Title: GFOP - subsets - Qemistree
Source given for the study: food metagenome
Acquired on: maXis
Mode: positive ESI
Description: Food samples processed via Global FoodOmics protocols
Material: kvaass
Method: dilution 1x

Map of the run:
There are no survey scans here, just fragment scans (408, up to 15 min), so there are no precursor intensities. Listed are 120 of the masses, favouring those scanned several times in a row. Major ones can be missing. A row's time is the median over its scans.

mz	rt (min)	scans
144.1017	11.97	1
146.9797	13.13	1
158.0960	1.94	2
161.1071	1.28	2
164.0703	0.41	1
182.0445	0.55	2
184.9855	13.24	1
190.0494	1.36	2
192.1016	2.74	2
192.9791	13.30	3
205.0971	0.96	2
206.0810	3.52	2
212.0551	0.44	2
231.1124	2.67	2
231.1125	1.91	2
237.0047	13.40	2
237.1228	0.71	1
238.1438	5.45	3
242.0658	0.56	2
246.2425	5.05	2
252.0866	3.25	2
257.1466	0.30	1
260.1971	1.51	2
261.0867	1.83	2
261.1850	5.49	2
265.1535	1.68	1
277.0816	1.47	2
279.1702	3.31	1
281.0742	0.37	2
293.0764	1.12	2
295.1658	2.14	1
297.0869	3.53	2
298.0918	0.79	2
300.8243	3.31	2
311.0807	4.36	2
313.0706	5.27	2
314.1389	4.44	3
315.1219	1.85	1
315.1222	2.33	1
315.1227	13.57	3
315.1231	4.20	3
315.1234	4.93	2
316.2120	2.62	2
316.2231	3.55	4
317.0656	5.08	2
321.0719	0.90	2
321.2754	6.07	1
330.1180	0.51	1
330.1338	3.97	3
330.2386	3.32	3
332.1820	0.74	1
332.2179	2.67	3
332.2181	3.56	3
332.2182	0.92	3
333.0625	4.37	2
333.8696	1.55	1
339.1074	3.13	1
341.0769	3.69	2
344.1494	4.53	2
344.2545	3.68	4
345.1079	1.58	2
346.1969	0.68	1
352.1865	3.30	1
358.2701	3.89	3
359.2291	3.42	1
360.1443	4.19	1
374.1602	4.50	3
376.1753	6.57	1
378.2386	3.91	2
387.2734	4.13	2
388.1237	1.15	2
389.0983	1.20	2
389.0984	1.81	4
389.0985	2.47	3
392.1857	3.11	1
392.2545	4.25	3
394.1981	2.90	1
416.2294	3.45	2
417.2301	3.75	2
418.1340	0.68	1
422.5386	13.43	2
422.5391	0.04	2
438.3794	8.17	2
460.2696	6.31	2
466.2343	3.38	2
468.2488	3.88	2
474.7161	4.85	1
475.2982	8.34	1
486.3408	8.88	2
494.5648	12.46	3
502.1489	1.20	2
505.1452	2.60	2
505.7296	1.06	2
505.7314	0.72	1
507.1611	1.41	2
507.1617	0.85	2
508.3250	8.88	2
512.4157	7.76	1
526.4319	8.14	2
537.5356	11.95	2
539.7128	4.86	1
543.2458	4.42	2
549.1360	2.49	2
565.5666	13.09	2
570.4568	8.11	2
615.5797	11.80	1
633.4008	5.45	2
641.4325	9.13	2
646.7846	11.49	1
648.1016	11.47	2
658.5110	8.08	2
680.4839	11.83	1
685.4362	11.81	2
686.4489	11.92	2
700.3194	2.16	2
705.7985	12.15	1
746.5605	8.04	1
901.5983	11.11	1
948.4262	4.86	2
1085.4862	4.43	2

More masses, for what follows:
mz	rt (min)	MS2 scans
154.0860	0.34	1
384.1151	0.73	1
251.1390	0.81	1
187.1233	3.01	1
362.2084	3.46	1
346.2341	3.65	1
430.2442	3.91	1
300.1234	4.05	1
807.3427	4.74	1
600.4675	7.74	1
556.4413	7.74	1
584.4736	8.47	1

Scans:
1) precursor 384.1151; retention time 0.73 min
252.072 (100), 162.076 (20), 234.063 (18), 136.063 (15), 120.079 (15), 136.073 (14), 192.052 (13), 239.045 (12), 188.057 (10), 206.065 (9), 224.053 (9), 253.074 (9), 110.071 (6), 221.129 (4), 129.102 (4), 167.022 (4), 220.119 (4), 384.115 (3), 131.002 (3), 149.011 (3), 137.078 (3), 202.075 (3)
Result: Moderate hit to S-N6-succinyladenosine, O=C(O)CC(Nc1ncnc2c1ncn2C1OC(CO)C(O)C1O)C(=O)O; C14H17N5O8 as [M+H]+. The formula is firmer than the structure.
Fragment ions:
384.115 = C14H18N5O8+ precursor
252.072 = C9H10N5O4+ (loss of C5H8O4)
234.063 = C11H10N2O4+•
206.065 = C7H12NO6+ (loss of C7H6N4O2)
192.052 = C7H6N5O2+ (loss of C7H12O6)
188.057 = C8H6N5O+ (loss of C6H12O7)
162.076 = C6H12NO4+
136.063 = C7H8N2O+•

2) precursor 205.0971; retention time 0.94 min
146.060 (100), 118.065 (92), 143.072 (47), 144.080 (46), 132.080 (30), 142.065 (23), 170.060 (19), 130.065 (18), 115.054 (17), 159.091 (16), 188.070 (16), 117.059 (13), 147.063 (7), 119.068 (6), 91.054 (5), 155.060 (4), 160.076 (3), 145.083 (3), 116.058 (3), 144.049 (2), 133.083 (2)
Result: [M+H]+, C11H12N2O2, NC(Cc1c[nH]c2ccccc12)C(=O)O, Tryptophan [level 2] Stereochemistry is not determined.
Fragment ions:
188.070 = C11H10NO2+ (loss of NH3)
170.060 = C11H8NO+ (loss of H2O + NH3)
159.091 = C10H11N2+ tryptophan immonium
146.060 = C9H8NO+ (loss of C2H5NO)
144.080 = C10H10N+ (loss of CH3NO2)
143.072 = C10H9N+•
142.065 = C10H8N+ (loss of CH5NO2)
132.080 = C9H10N+ (*Cc1c[nH]c2ccccc12)
130.065 = C9H8N+ indolylmethyl (quinolinium)
118.065 = C8H8N+ (*c1c[nH]c2ccccc12)
115.054 = C9H7+ (loss of C2H6N2O2)
91.054 = C7H7+ (loss of C4H6N2O2)

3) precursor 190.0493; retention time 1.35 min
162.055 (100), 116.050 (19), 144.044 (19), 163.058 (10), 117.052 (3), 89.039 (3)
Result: Likely Kynurenic acid, O=C(O)c1cc(=O)c2ccccc2[nH]1 (C10H7NO3, [M+H]+).
Fragment ions:
162.055 = C9H8NO2+ (loss of CO)
144.044 = C9H6NO+ (loss of CH2O2)
116.050 = C8H6N+ (loss of C2H2O3)
Possible structures for C10H7NO3 [M+H]+ (probability):
Kynurenic acid, O=C(O)c1cc(=O)c2ccccc2[nH]1, p=0.80
8-hydroxy-2-quinolinecarboxylic acid, O=C(O)c1ccc2cccc(O)c2n1, p=0.05
other, p=0.15

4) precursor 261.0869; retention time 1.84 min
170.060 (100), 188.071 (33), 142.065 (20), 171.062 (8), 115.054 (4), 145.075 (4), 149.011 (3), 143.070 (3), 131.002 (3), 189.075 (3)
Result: [M+H]+ of C13H12N2O4; best candidate, uncertain: O=C(O)C1Cc2c([nH]c3ccccc23)C(C(=O)O)N1.
Fragment ions:
188.071 = C11H10NO2+ (loss of C2H3NO2)
170.060 = C11H8NO+ (loss of C2H5NO3)
145.075 = C9H9N2+ (loss of C4H4O4)
142.065 = C10H8N+ (loss of C3H5NO4)
115.054 = C9H7+ (loss of C4H6N2O4)
Possible structures for C13H12N2O4 [M+H]+ (probability):
O=C(O)C1Cc2c([nH]c3ccccc23)C(C(=O)O)N1, p=0.59
other, p=0.41

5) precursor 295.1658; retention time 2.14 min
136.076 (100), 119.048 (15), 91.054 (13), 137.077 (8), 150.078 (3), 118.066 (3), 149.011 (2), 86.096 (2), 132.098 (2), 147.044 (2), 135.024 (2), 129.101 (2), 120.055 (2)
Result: [M+H]+ of C15H22N2O4: H-Tyr-Leu-OH, CC(C)CC(NC(=O)C(N)Cc1ccc(O)cc1)C(=O)O, or an isomer much like it. Class: Carboxylic acids and derivatives.
Fragment ions:
136.076 = C8H10NO+ (loss of C7H13NO3)
119.048 = C8H7O+ (loss of C7H16N2O3)
91.054 = C7H7+
Possible structures for C15H22N2O4 [M+H]+ (probability):
H-Tyr-Leu-OH, CC(C)CC(NC(=O)C(N)Cc1ccc(O)cc1)C(=O)O, p=0.40
H-Tyr-Ile-OH, CCC(C)C(NC(=O)C(N)Cc1ccc(O)cc1)C(=O)O, p=0.09
other, p=0.51

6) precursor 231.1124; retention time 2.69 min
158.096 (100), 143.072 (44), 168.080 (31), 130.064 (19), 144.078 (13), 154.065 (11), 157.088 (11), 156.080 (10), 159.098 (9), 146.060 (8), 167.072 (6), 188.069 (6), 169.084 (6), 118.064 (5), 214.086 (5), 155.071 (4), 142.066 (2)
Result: Neutral formula C13H14N2O2 ([M+H]+); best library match Tetrahydroharman-3-carboxylic acid, SMILES C1(C(=O)O)Cc2c([nH]c3ccccc23)C(C)N1.
Fragment ions:
214.086 = C13H12NO2+ (loss of NH3)
188.069 = C11H10NO2+ (loss of C2H5N)
168.080 = C12H10N+ (loss of CH5NO2)
158.096 = C11H12N+ (loss of C2H3NO2)
157.088 = C11H11N+•
156.080 = C11H10N+ (loss of C2H5NO2)
154.065 = C11H8N+ (loss of C2H7NO2)
146.060 = C9H8NO+ (loss of C4H7NO)
143.072 = C10H9N+•
130.064 = C9H8N+ indolylmethyl (quinolinium)
118.064 = C8H8N+ (loss of C5H7NO2)

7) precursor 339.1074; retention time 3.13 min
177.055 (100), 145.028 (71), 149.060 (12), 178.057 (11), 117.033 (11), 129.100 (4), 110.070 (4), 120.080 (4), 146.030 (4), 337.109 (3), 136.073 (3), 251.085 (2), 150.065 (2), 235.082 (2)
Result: [M+H]+ of C16H18O8; a weak lead is 4-P-Coumaroylquinic acid, O=C(C=Cc1ccc(O)cc1)OC1C(O)CC(O)(C(=O)O)CC1O or something close to it. A better scan would help confirm this.
Fragment ions:
177.055 = C10H9O3+ (loss of C6H10O5)
149.060 = C9H9O2+ (loss of C7H10O6)
145.028 = C9H5O2+ (loss of C7H14O6)
117.033 = C8H5O+

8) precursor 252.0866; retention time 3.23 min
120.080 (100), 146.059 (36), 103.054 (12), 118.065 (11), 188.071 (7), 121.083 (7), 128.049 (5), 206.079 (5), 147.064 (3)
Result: [M+H]+ of C12H13NO5; best candidate, uncertain: n-carboxyacetyl-d-phenylalanine, O=C(O)CC(=O)NC(Cc1ccccc1)C(=O)O.
Fragment ions:
188.071 = C11H10NO2+ (loss of CH2O2 + H2O)
146.059 = C9H8NO+ (loss of C3H6O4)
128.049 = C9H6N+ (loss of C3H8O5)
120.080 = C8H10N+ (loss of C4H4O5)
118.065 = C8H8N+ (loss of C4H6O5)
103.054 = C8H7+ (loss of C4H7NO5)
Possible structures for C12H13NO5 [M+H]+ (probability):
n-carboxyacetyl-d-phenylalanine, O=C(O)CC(=O)NC(Cc1ccccc1)C(=O)O, p=0.52
other, p=0.48

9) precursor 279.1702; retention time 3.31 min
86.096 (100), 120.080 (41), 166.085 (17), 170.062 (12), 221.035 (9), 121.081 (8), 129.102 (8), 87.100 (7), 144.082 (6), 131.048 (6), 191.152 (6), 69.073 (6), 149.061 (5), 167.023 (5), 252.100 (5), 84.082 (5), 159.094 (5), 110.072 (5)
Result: [M+H]+ of C15H22N2O3; a weak lead is H-Leu-Phe-OH, CC(C)CC(N)C(=O)NC(Cc1ccccc1)C(=O)O or something close to it. A better scan would help confirm this.
Fragment ions:
166.085 = C9H12NO2+ (loss of C6H11NO)
131.048 = C9H7O+ (loss of C6H16N2O2)
129.102 = C6H13N2O+ (loss of C9H10O2)
120.080 = C8H10N+ (loss of C7H13NO3)
86.096 = C5H12N+ (loss of C10H11NO3)
Possible structures for C15H22N2O3 [M+H]+ (probability):
H-Leu-Phe-OH, CC(C)CC(N)C(=O)NC(Cc1ccccc1)C(=O)O, p=0.47
H-Ile-Phe, CCC(C)C(N)C(=O)NC(Cc1ccccc1)C(=O)O, p=0.06
other, p=0.47

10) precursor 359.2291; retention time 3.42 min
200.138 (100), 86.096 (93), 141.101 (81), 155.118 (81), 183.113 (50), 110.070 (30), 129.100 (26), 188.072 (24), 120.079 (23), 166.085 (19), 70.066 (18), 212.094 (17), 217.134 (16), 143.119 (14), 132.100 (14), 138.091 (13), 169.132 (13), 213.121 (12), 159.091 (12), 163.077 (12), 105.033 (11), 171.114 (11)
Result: [M+H]+ of C16H30N4O5; a weak lead is Asn-Ile-Leu, CCC(C)C(NC(=O)C(N)CC(N)=O)C(=O)NC(CC(C)C)C(=O)O or something close to it.
Fragment ions:
212.094 = C13H12N2O+•
200.138 = C9H18N3O2+ (loss of C7H13NO3)
183.113 = C9H15N2O2+ (loss of C7H16N2O3)
166.085 = C9H12NO2+ (loss of C7H19N3O3)
159.091 = C10H11N2+
155.118 = C8H15N2O+
141.101 = C7H13N2O+
138.091 = C8H12NO+
110.070 = C5H8N3+
105.033 = C7H5O+
86.096 = C5H12N+

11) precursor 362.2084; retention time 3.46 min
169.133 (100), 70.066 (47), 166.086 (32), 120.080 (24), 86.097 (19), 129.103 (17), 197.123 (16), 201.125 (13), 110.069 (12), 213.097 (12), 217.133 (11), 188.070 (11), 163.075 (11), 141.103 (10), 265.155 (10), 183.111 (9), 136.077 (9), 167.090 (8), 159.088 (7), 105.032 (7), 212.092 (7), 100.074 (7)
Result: [M+H]+ of C19H27N3O4; a weak lead is Pro-Val-Phe, CC(C)C(NC(=O)C1CCCN1)C(=O)NC(Cc1ccccc1)C(=O)O or something close to it.
Fragment ions:
217.133 = C13H17N2O+ (loss of C6H11NO3)
201.125 = C12H15N3+•
188.070 = C11H10NO2+ (loss of C8H18N2O2)
169.133 = C9H17N2O+ (loss of C10H11NO3)
166.086 = C9H12NO2+ (loss of C10H16N2O2)
163.075 = C10H11O2+ (loss of C9H17N3O2)
141.103 = C7H13N2O+
129.103 = C6H13N2O+
120.080 = C8H10N+
105.032 = C7H5O+
86.097 = C5H12N+

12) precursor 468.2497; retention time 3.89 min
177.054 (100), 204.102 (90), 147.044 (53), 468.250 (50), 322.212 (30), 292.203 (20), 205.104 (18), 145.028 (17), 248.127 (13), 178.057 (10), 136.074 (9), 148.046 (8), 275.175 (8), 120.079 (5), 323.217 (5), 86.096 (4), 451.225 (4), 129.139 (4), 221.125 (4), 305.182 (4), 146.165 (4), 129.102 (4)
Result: [M+H]+ of C26H33N3O5; a weak lead is COc1cc(C=CC(=O)NCCCCN(CCCN)C(=O)C=Cc2ccc(O)cc2)ccc1O or something close to it. Class: Cinnamic acids and derivatives.
Fragment ions:
468.250 = C26H34N3O5+ precursor
322.212 = C17H28N3O3+ (loss of C9H6O2)
292.203 = C18H28O3+•
275.175 = C16H23N2O2+ (loss of C10H11NO3)
248.127 = C14H18NO3+
204.102 = C12H14NO2+
177.054 = C10H9O3+
147.044 = C9H7O2+
145.028 = C9H5O2+
136.074 = C8H10NO+
86.096 = C5H12N+
Possible structures for C26H33N3O5 [M+H]+ (probability):
COc1cc(C=CC(=O)NCCCCN(CCCN)C(=O)C=Cc2ccc(O)cc2)ccc1O, p=0.12
COc1cc(C=CC(=O)NCCCCNCCCNC(=O)C=Cc2ccc(O)cc2)ccc1O, p=0.11
COc1cc(C=CC(=O)N(CCCCN)CCCNC(=O)C=Cc2ccc(O)cc2)ccc1O, p=0.10
COc1cc(C=CC(=O)NCCCNCCCCNC(=O)C=Cc2ccc(O)cc2)ccc1O, p=0.05
other, p=0.62

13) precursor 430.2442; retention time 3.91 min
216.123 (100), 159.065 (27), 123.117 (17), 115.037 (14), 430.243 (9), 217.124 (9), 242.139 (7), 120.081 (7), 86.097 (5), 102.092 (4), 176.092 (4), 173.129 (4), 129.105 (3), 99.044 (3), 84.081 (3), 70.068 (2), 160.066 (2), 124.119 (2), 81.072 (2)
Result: Likely COC(=O)CCC(=O)OCCN1C(C)(C)CC(OC(=O)CCC(=O)OC)CC1(C)C (C21H35NO8, [M+H]+).
Fragment ions:
430.243 = C21H36NO8+ precursor
216.123 = C10H18NO4+
159.065 = C7H11O4+ (*CCOC(=O)CCC(=O)OC)
123.117 = C9H15+
120.081 = C8H10N+
86.097 = C5H12N+
Possible structures for C21H35NO8 [M+H]+ (probability):
COC(=O)CCC(=O)OCCN1C(C)(C)CC(OC(=O)CCC(=O)OC)CC1(C)C, p=0.77
other, p=0.23

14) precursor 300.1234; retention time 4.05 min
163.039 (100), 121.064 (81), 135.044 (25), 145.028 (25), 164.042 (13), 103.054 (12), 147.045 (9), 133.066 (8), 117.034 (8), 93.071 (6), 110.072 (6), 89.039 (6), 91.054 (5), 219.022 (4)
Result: Putatively n-trans-caffeoyltyramine (C17H17NO4, [M+H]+): C(Cc1ccc(O)cc1)NC(=O)C=Cc1ccc(O)c(O)c1.
Fragment ions:
163.039 = C9H7O3+ caffeoyl acylium
145.028 = C9H5O2+ (loss of C8H13NO2)
135.044 = C8H7O2+ (*C=Cc1ccc(O)c(O)c1)
121.064 = C8H9O+ (*CCc1ccc(O)cc1)
103.054 = C8H7+ (loss of C9H11NO4)
91.054 = C7H7+ benzyl/tropylium
89.039 = C7H5+

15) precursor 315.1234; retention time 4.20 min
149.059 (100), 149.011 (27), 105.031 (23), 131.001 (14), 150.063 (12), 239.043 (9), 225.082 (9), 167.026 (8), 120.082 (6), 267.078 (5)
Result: Likely Diethylene glycol dibenzoate, O=C(OCCOCCOC(=O)c1ccccc1)c1ccccc1 (C18H18O5, [M+H]+). A better scan would help confirm this.
Fragment ions:
149.059 = C9H9O2+ (*CCOC(=O)c1ccccc1)
Possible structures for C18H18O5 [M+H]+ (probability):
Diethylene glycol dibenzoate, O=C(OCCOCCOC(=O)c1ccccc1)c1ccccc1, p=0.77
other, p=0.23

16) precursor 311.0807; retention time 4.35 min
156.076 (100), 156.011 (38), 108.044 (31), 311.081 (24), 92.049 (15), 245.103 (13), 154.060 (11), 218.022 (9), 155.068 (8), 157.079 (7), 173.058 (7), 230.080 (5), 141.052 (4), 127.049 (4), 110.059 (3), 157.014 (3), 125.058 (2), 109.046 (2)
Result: Likely Sulfadimethoxine, COc1cc(NS(=O)(=O)c2ccc(N)cc2)nc(OC)n1 (C12H14N4O4S, [M+H]+).
Fragment ions:
311.081 = C12H15N4O4S+ precursor
245.103 = C12H13N4O2+ (loss of H2O2S)
218.022 = C6H8N3O4S+ (*S(=O)(=O)Nc1cc(OC)nc(OC)n1)
156.076 = C6H10N3O2+ (*Nc1cc(OC)nc(OC)n1)
156.011 = C6H6NO2S+ (*S(=O)(=O)c1ccc(N)cc1)
154.060 = C6H8N3O2+ (*Nc1cc(OC)nc(OC)n1)
108.044 = C6H6NO+
92.049 = C6H6N+ (*c1ccc(N)cc1)
Possible structures for C12H14N4O4S [M+H]+ (probability):
Sulfadimethoxine, COc1cc(NS(=O)(=O)c2ccc(N)cc2)nc(OC)n1, p=0.79
sulphamoprine, COc1cc(OC)nc(NS(=O)(=O)c2ccc(N)cc2)n1, p=0.09
Sulfadoxine, COc1ncnc(NS(=O)(=O)c2ccc(N)cc2)c1OC, p=0.05
other, p=0.07

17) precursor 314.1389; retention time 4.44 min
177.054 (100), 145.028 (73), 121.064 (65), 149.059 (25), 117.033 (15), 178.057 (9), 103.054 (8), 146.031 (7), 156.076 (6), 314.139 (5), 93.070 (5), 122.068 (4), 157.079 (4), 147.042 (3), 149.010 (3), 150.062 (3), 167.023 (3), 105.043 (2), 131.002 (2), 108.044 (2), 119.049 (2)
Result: Neutral formula C18H19NO4 ([M+H]+); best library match feruloyltyramine, SMILES COc1cc(C=CC(=O)NCCc2ccc(O)cc2)ccc1O. Isomers are not excluded.
Fragment ions:
314.139 = C18H20NO4+ precursor
177.054 = C10H9O3+ feruloyl acylium
149.059 = C9H9O2+ (*C=Cc1ccc(O)c(OC)c1)
145.028 = C9H5O2+ (loss of C9H15NO2)
121.064 = C8H9O+ (*CCc1ccc(O)cc1)
117.033 = C8H5O+ (loss of C10H15NO3)
103.054 = C8H7+
93.070 = C7H9+

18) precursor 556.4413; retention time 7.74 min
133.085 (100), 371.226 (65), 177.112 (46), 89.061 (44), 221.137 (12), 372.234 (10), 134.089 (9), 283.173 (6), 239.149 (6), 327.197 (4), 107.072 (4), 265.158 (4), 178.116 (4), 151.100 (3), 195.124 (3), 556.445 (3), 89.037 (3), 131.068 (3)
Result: [M+NH4]+ of C28H58O9; a weak lead is Octaethylene glycol monododecyl ether, CCCCCCCCCCCCOCCOCCOCCOCCOCCOCCOCCOCCO or something close to it.
Fragment ions:
556.445 = C28H62NO9+ precursor
371.226 = C16H35O9+ (loss of C12H27N)
221.137 = C10H21O5+
177.112 = C8H17O4+
133.085 = C6H13O3+

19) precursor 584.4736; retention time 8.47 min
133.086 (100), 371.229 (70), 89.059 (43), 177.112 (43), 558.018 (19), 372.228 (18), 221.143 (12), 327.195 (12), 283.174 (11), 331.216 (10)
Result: [M+NH4]+ of C30H62O9; a weak lead is CCCCCCCCCCCCCCOCCOCCOCCOCCOCCOCCOCCOCCO or something close to it. Class: Organooxygen compounds. A better scan would help confirm this.
Fragment ions:
283.174 = C12H27O7+
177.112 = C8H17O4+
133.086 = C6H13O3+
89.059 = C4H9O2+

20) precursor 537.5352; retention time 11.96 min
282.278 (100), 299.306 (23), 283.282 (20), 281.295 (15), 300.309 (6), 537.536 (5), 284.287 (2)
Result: [M+H]+ of C34H68N2O2; a weak lead is N-[2-(hexadecanoylamino)ethyl]hexadecanamide, CCCCCCCCCCCCCCCC(=O)NCCNC(=O)CCCCCCCCCCCCCCC or something close to it.
Fragment ions:
537.536 = C34H69N2O2+ precursor
299.306 = C18H39N2O+
282.278 = C18H36NO+
281.295 = C18H37N2+

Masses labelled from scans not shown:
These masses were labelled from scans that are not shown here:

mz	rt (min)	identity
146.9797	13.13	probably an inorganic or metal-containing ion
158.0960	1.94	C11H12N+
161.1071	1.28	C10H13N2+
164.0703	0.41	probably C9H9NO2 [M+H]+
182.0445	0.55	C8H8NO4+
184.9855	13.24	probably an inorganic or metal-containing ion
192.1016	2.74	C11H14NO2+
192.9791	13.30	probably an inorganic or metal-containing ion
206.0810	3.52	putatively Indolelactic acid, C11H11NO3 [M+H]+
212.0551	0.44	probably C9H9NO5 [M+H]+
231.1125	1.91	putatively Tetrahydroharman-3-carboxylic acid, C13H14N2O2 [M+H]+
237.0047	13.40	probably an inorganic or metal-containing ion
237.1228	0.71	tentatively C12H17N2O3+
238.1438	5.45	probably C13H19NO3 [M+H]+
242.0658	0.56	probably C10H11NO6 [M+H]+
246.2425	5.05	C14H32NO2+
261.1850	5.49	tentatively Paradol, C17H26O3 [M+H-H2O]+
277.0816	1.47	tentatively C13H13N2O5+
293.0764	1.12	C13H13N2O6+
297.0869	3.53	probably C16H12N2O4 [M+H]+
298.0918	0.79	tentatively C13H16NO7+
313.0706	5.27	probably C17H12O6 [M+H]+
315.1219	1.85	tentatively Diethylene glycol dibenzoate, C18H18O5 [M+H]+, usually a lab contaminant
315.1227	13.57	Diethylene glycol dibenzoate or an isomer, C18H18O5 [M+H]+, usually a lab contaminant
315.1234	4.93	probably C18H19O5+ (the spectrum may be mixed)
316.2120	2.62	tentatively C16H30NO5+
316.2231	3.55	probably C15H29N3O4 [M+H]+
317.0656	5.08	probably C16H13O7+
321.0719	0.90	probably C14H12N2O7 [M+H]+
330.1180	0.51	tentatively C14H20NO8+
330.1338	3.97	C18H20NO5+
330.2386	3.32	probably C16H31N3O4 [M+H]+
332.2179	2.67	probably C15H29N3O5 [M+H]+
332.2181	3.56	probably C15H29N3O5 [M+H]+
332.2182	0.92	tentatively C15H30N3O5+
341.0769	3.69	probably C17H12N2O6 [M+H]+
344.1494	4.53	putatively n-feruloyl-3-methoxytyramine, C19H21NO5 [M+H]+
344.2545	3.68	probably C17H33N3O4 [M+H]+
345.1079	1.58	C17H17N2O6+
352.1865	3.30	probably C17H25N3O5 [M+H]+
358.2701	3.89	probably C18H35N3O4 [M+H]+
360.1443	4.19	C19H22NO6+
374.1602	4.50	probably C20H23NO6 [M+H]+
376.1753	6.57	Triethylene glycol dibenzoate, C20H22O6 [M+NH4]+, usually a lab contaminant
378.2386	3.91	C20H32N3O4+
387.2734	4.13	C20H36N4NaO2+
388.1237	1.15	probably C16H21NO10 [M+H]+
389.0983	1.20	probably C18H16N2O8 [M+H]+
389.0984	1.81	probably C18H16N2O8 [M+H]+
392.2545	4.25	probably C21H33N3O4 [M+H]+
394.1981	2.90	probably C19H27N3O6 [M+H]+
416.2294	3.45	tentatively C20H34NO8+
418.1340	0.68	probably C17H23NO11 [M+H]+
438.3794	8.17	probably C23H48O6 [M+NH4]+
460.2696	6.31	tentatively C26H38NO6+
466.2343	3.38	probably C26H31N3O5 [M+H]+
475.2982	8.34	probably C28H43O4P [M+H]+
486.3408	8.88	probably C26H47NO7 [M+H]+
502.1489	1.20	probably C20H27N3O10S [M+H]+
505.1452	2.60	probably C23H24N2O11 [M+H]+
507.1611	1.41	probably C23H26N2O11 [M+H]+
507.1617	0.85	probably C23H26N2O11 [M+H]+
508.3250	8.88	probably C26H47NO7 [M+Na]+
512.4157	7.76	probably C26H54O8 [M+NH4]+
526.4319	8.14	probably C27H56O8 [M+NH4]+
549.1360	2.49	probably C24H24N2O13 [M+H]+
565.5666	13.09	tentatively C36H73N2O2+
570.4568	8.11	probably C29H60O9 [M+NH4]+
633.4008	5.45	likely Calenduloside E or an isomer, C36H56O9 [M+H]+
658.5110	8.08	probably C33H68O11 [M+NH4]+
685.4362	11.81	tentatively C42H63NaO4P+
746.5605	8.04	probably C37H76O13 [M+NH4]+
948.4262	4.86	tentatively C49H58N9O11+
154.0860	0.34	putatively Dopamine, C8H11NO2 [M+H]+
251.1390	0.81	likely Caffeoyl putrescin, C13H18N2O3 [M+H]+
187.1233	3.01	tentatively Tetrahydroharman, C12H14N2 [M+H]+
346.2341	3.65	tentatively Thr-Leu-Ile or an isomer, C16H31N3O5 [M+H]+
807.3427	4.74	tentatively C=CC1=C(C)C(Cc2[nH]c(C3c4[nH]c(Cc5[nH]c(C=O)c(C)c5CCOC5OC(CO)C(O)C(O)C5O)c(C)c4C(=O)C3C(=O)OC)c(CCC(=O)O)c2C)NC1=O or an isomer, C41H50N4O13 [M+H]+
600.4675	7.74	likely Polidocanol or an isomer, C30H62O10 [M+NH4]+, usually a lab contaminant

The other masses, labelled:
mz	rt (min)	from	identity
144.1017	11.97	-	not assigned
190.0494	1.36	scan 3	likely Kynurenic acid, C10H7NO3 [M+H]+
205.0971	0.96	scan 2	putatively Tryptophan, C11H12N2O2 [M+H]+
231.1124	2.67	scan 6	putatively Tetrahydroharman-3-carboxylic acid, C13H14N2O2 [M+H]+
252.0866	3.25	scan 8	tentatively n-carboxyacetyl-d-phenylalanine, C12H13NO5 [M+H]+
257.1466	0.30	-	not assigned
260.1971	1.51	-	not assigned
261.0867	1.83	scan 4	tentatively O=C(O)C1Cc2c([nH]c3ccccc23)C(C(=O)O)N1, C13H12N2O4 [M+H]+
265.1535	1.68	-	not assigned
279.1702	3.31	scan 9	tentatively H-Leu-Phe-OH or an isomer, C15H22N2O3 [M+H]+
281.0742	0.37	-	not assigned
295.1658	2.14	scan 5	H-Tyr-Leu-OH or an isomer, C15H22N2O4 [M+H]+
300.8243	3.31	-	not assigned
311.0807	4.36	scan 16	likely Sulfadimethoxine, C12H14N4O4S [M+H]+, often an added standard
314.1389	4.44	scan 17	putatively feruloyltyramine, C18H19NO4 [M+H]+
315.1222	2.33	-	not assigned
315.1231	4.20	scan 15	likely Diethylene glycol dibenzoate, C18H18O5 [M+H]+, usually a lab contaminant
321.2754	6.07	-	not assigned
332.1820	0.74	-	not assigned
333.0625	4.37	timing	probably [M+Na]+ of the molecule that gives 311.0807 (likely Sulfadimethoxine), often an added standard
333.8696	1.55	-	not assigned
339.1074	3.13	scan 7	tentatively 4-P-Coumaroylquinic acid or an isomer, C16H18O8 [M+H]+
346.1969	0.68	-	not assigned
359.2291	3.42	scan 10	tentatively Asn-Ile-Leu or an isomer, C16H30N4O5 [M+H]+
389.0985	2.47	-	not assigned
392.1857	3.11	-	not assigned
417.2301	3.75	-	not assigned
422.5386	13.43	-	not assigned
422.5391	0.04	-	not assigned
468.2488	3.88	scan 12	tentatively COc1cc(C=CC(=O)NCCCCN(CCCN)C(=O)C=Cc2ccc(O)cc2)ccc1O or an isomer, C26H33N3O5 [M+H]+
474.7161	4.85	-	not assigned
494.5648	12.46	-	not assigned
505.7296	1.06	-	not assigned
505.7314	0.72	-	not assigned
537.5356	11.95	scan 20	tentatively N-[2-(hexadecanoylamino)ethyl]hexadecanamide or an isomer, C34H68N2O2 [M+H]+, usually a lab contaminant
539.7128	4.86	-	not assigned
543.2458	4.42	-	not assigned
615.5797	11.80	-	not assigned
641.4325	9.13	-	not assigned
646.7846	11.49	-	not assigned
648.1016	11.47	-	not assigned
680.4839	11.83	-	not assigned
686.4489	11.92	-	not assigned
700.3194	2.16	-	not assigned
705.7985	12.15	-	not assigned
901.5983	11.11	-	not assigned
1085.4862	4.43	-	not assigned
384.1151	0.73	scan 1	tentatively S-N6-succinyladenosine or an isomer, C14H17N5O8 [M+H]+
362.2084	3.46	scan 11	tentatively Pro-Val-Phe or an isomer, C19H27N3O4 [M+H]+
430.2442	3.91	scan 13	likely COC(=O)CCC(=O)OCCN1C(C)(C)CC(OC(=O)CCC(=O)OC)CC1(C)C, C21H35NO8 [M+H]+, usually a lab contaminant
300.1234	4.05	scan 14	putatively n-trans-caffeoyltyramine, C17H17NO4 [M+H]+
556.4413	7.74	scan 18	tentatively Octaethylene glycol monododecyl ether or an isomer, C28H58O9 [M+NH4]+, usually a lab contaminant
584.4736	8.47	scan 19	tentatively CCCCCCCCCCCCCCOCCOCCOCCOCCOCCOCCOCCOCCO or an isomer, C30H62O9 [M+NH4]+, usually a lab contaminant

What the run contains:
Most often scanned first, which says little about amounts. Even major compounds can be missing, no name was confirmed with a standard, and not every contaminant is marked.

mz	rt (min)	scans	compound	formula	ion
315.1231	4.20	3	likely Diethylene glycol dibenzoate, usually a lab contaminant	C18H18O5	[M+H]+
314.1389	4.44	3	putatively feruloyltyramine	C18H19NO4	[M+H]+
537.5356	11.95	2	tentatively N-[2-(hexadecanoylamino)ethyl]hexadecanamide or an isomer, usually a lab contaminant	C34H68N2O2	[M+H]+
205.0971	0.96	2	putatively Tryptophan	C11H12N2O2	[M+H]+
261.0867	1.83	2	tentatively O=C(O)C1Cc2c([nH]c3ccccc23)C(C(=O)O)N1	C13H12N2O4	[M+H]+
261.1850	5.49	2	tentatively Paradol	C17H26O3	[M+H-H2O]+
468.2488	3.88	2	tentatively COc1cc(C=CC(=O)NCCCCN(CCCN)C(=O)C=Cc2ccc(O)cc2)ccc1O or an isomer	C26H33N3O5	[M+H]+
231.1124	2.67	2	putatively Tetrahydroharman-3-carboxylic acid	C13H14N2O2	[M+H]+
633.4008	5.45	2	likely Calenduloside E or an isomer	C36H56O9	[M+H]+
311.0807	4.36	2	likely Sulfadimethoxine, often an added standard	C12H14N4O4S	[M+H]+
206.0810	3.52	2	putatively Indolelactic acid	C11H11NO3	[M+H]+
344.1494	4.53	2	putatively n-feruloyl-3-methoxytyramine	C19H21NO5	[M+H]+
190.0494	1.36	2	likely Kynurenic acid	C10H7NO3	[M+H]+
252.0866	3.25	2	tentatively n-carboxyacetyl-d-phenylalanine	C12H13NO5	[M+H]+
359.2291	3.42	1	tentatively Asn-Ile-Leu or an isomer	C16H30N4O5	[M+H]+
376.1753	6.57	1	Triethylene glycol dibenzoate, usually a lab contaminant	C20H22O6	[M+NH4]+
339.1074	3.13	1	tentatively 4-P-Coumaroylquinic acid or an isomer	C16H18O8	[M+H]+
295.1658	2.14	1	H-Tyr-Leu-OH or an isomer	C15H22N2O4	[M+H]+
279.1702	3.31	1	tentatively H-Leu-Phe-OH or an isomer	C15H22N2O3	[M+H]+
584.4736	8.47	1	tentatively CCCCCCCCCCCCCCOCCOCCOCCOCCOCCOCCOCCOCCO or an isomer, usually a lab contaminant	C30H62O9	[M+NH4]+
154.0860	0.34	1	putatively Dopamine	C8H11NO2	[M+H]+
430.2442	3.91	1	likely COC(=O)CCC(=O)OCCN1C(C)(C)CC(OC(=O)CCC(=O)OC)CC1(C)C, usually a lab contaminant	C21H35NO8	[M+H]+
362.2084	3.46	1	tentatively Pro-Val-Phe or an isomer	C19H27N3O4	[M+H]+
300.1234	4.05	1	putatively n-trans-caffeoyltyramine	C17H17NO4	[M+H]+
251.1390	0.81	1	likely Caffeoyl putrescin	C13H18N2O3	[M+H]+
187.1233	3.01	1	tentatively Tetrahydroharman	C12H14N2	[M+H]+
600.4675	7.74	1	likely Polidocanol or an isomer, usually a lab contaminant	C30H62O10	[M+NH4]+
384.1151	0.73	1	tentatively S-N6-succinyladenosine or an isomer	C14H17N5O8	[M+H]+
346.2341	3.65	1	tentatively Thr-Leu-Ile or an isomer	C16H31N3O5	[M+H]+
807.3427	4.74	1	tentatively C=CC1=C(C)C(Cc2[nH]c(C3c4[nH]c(Cc5[nH]c(C=O)c(C)c5CCOC5OC(CO)C(O)C(O)C5O)c(C)c4C(=O)C3C(=O)OC)c(CCC(=O)O)c2C)NC1=O or an isomer	C41H50N4O13	[M+H]+
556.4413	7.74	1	tentatively Octaethylene glycol monododecyl ether or an isomer, usually a lab contaminant	C28H58O9	[M+NH4]+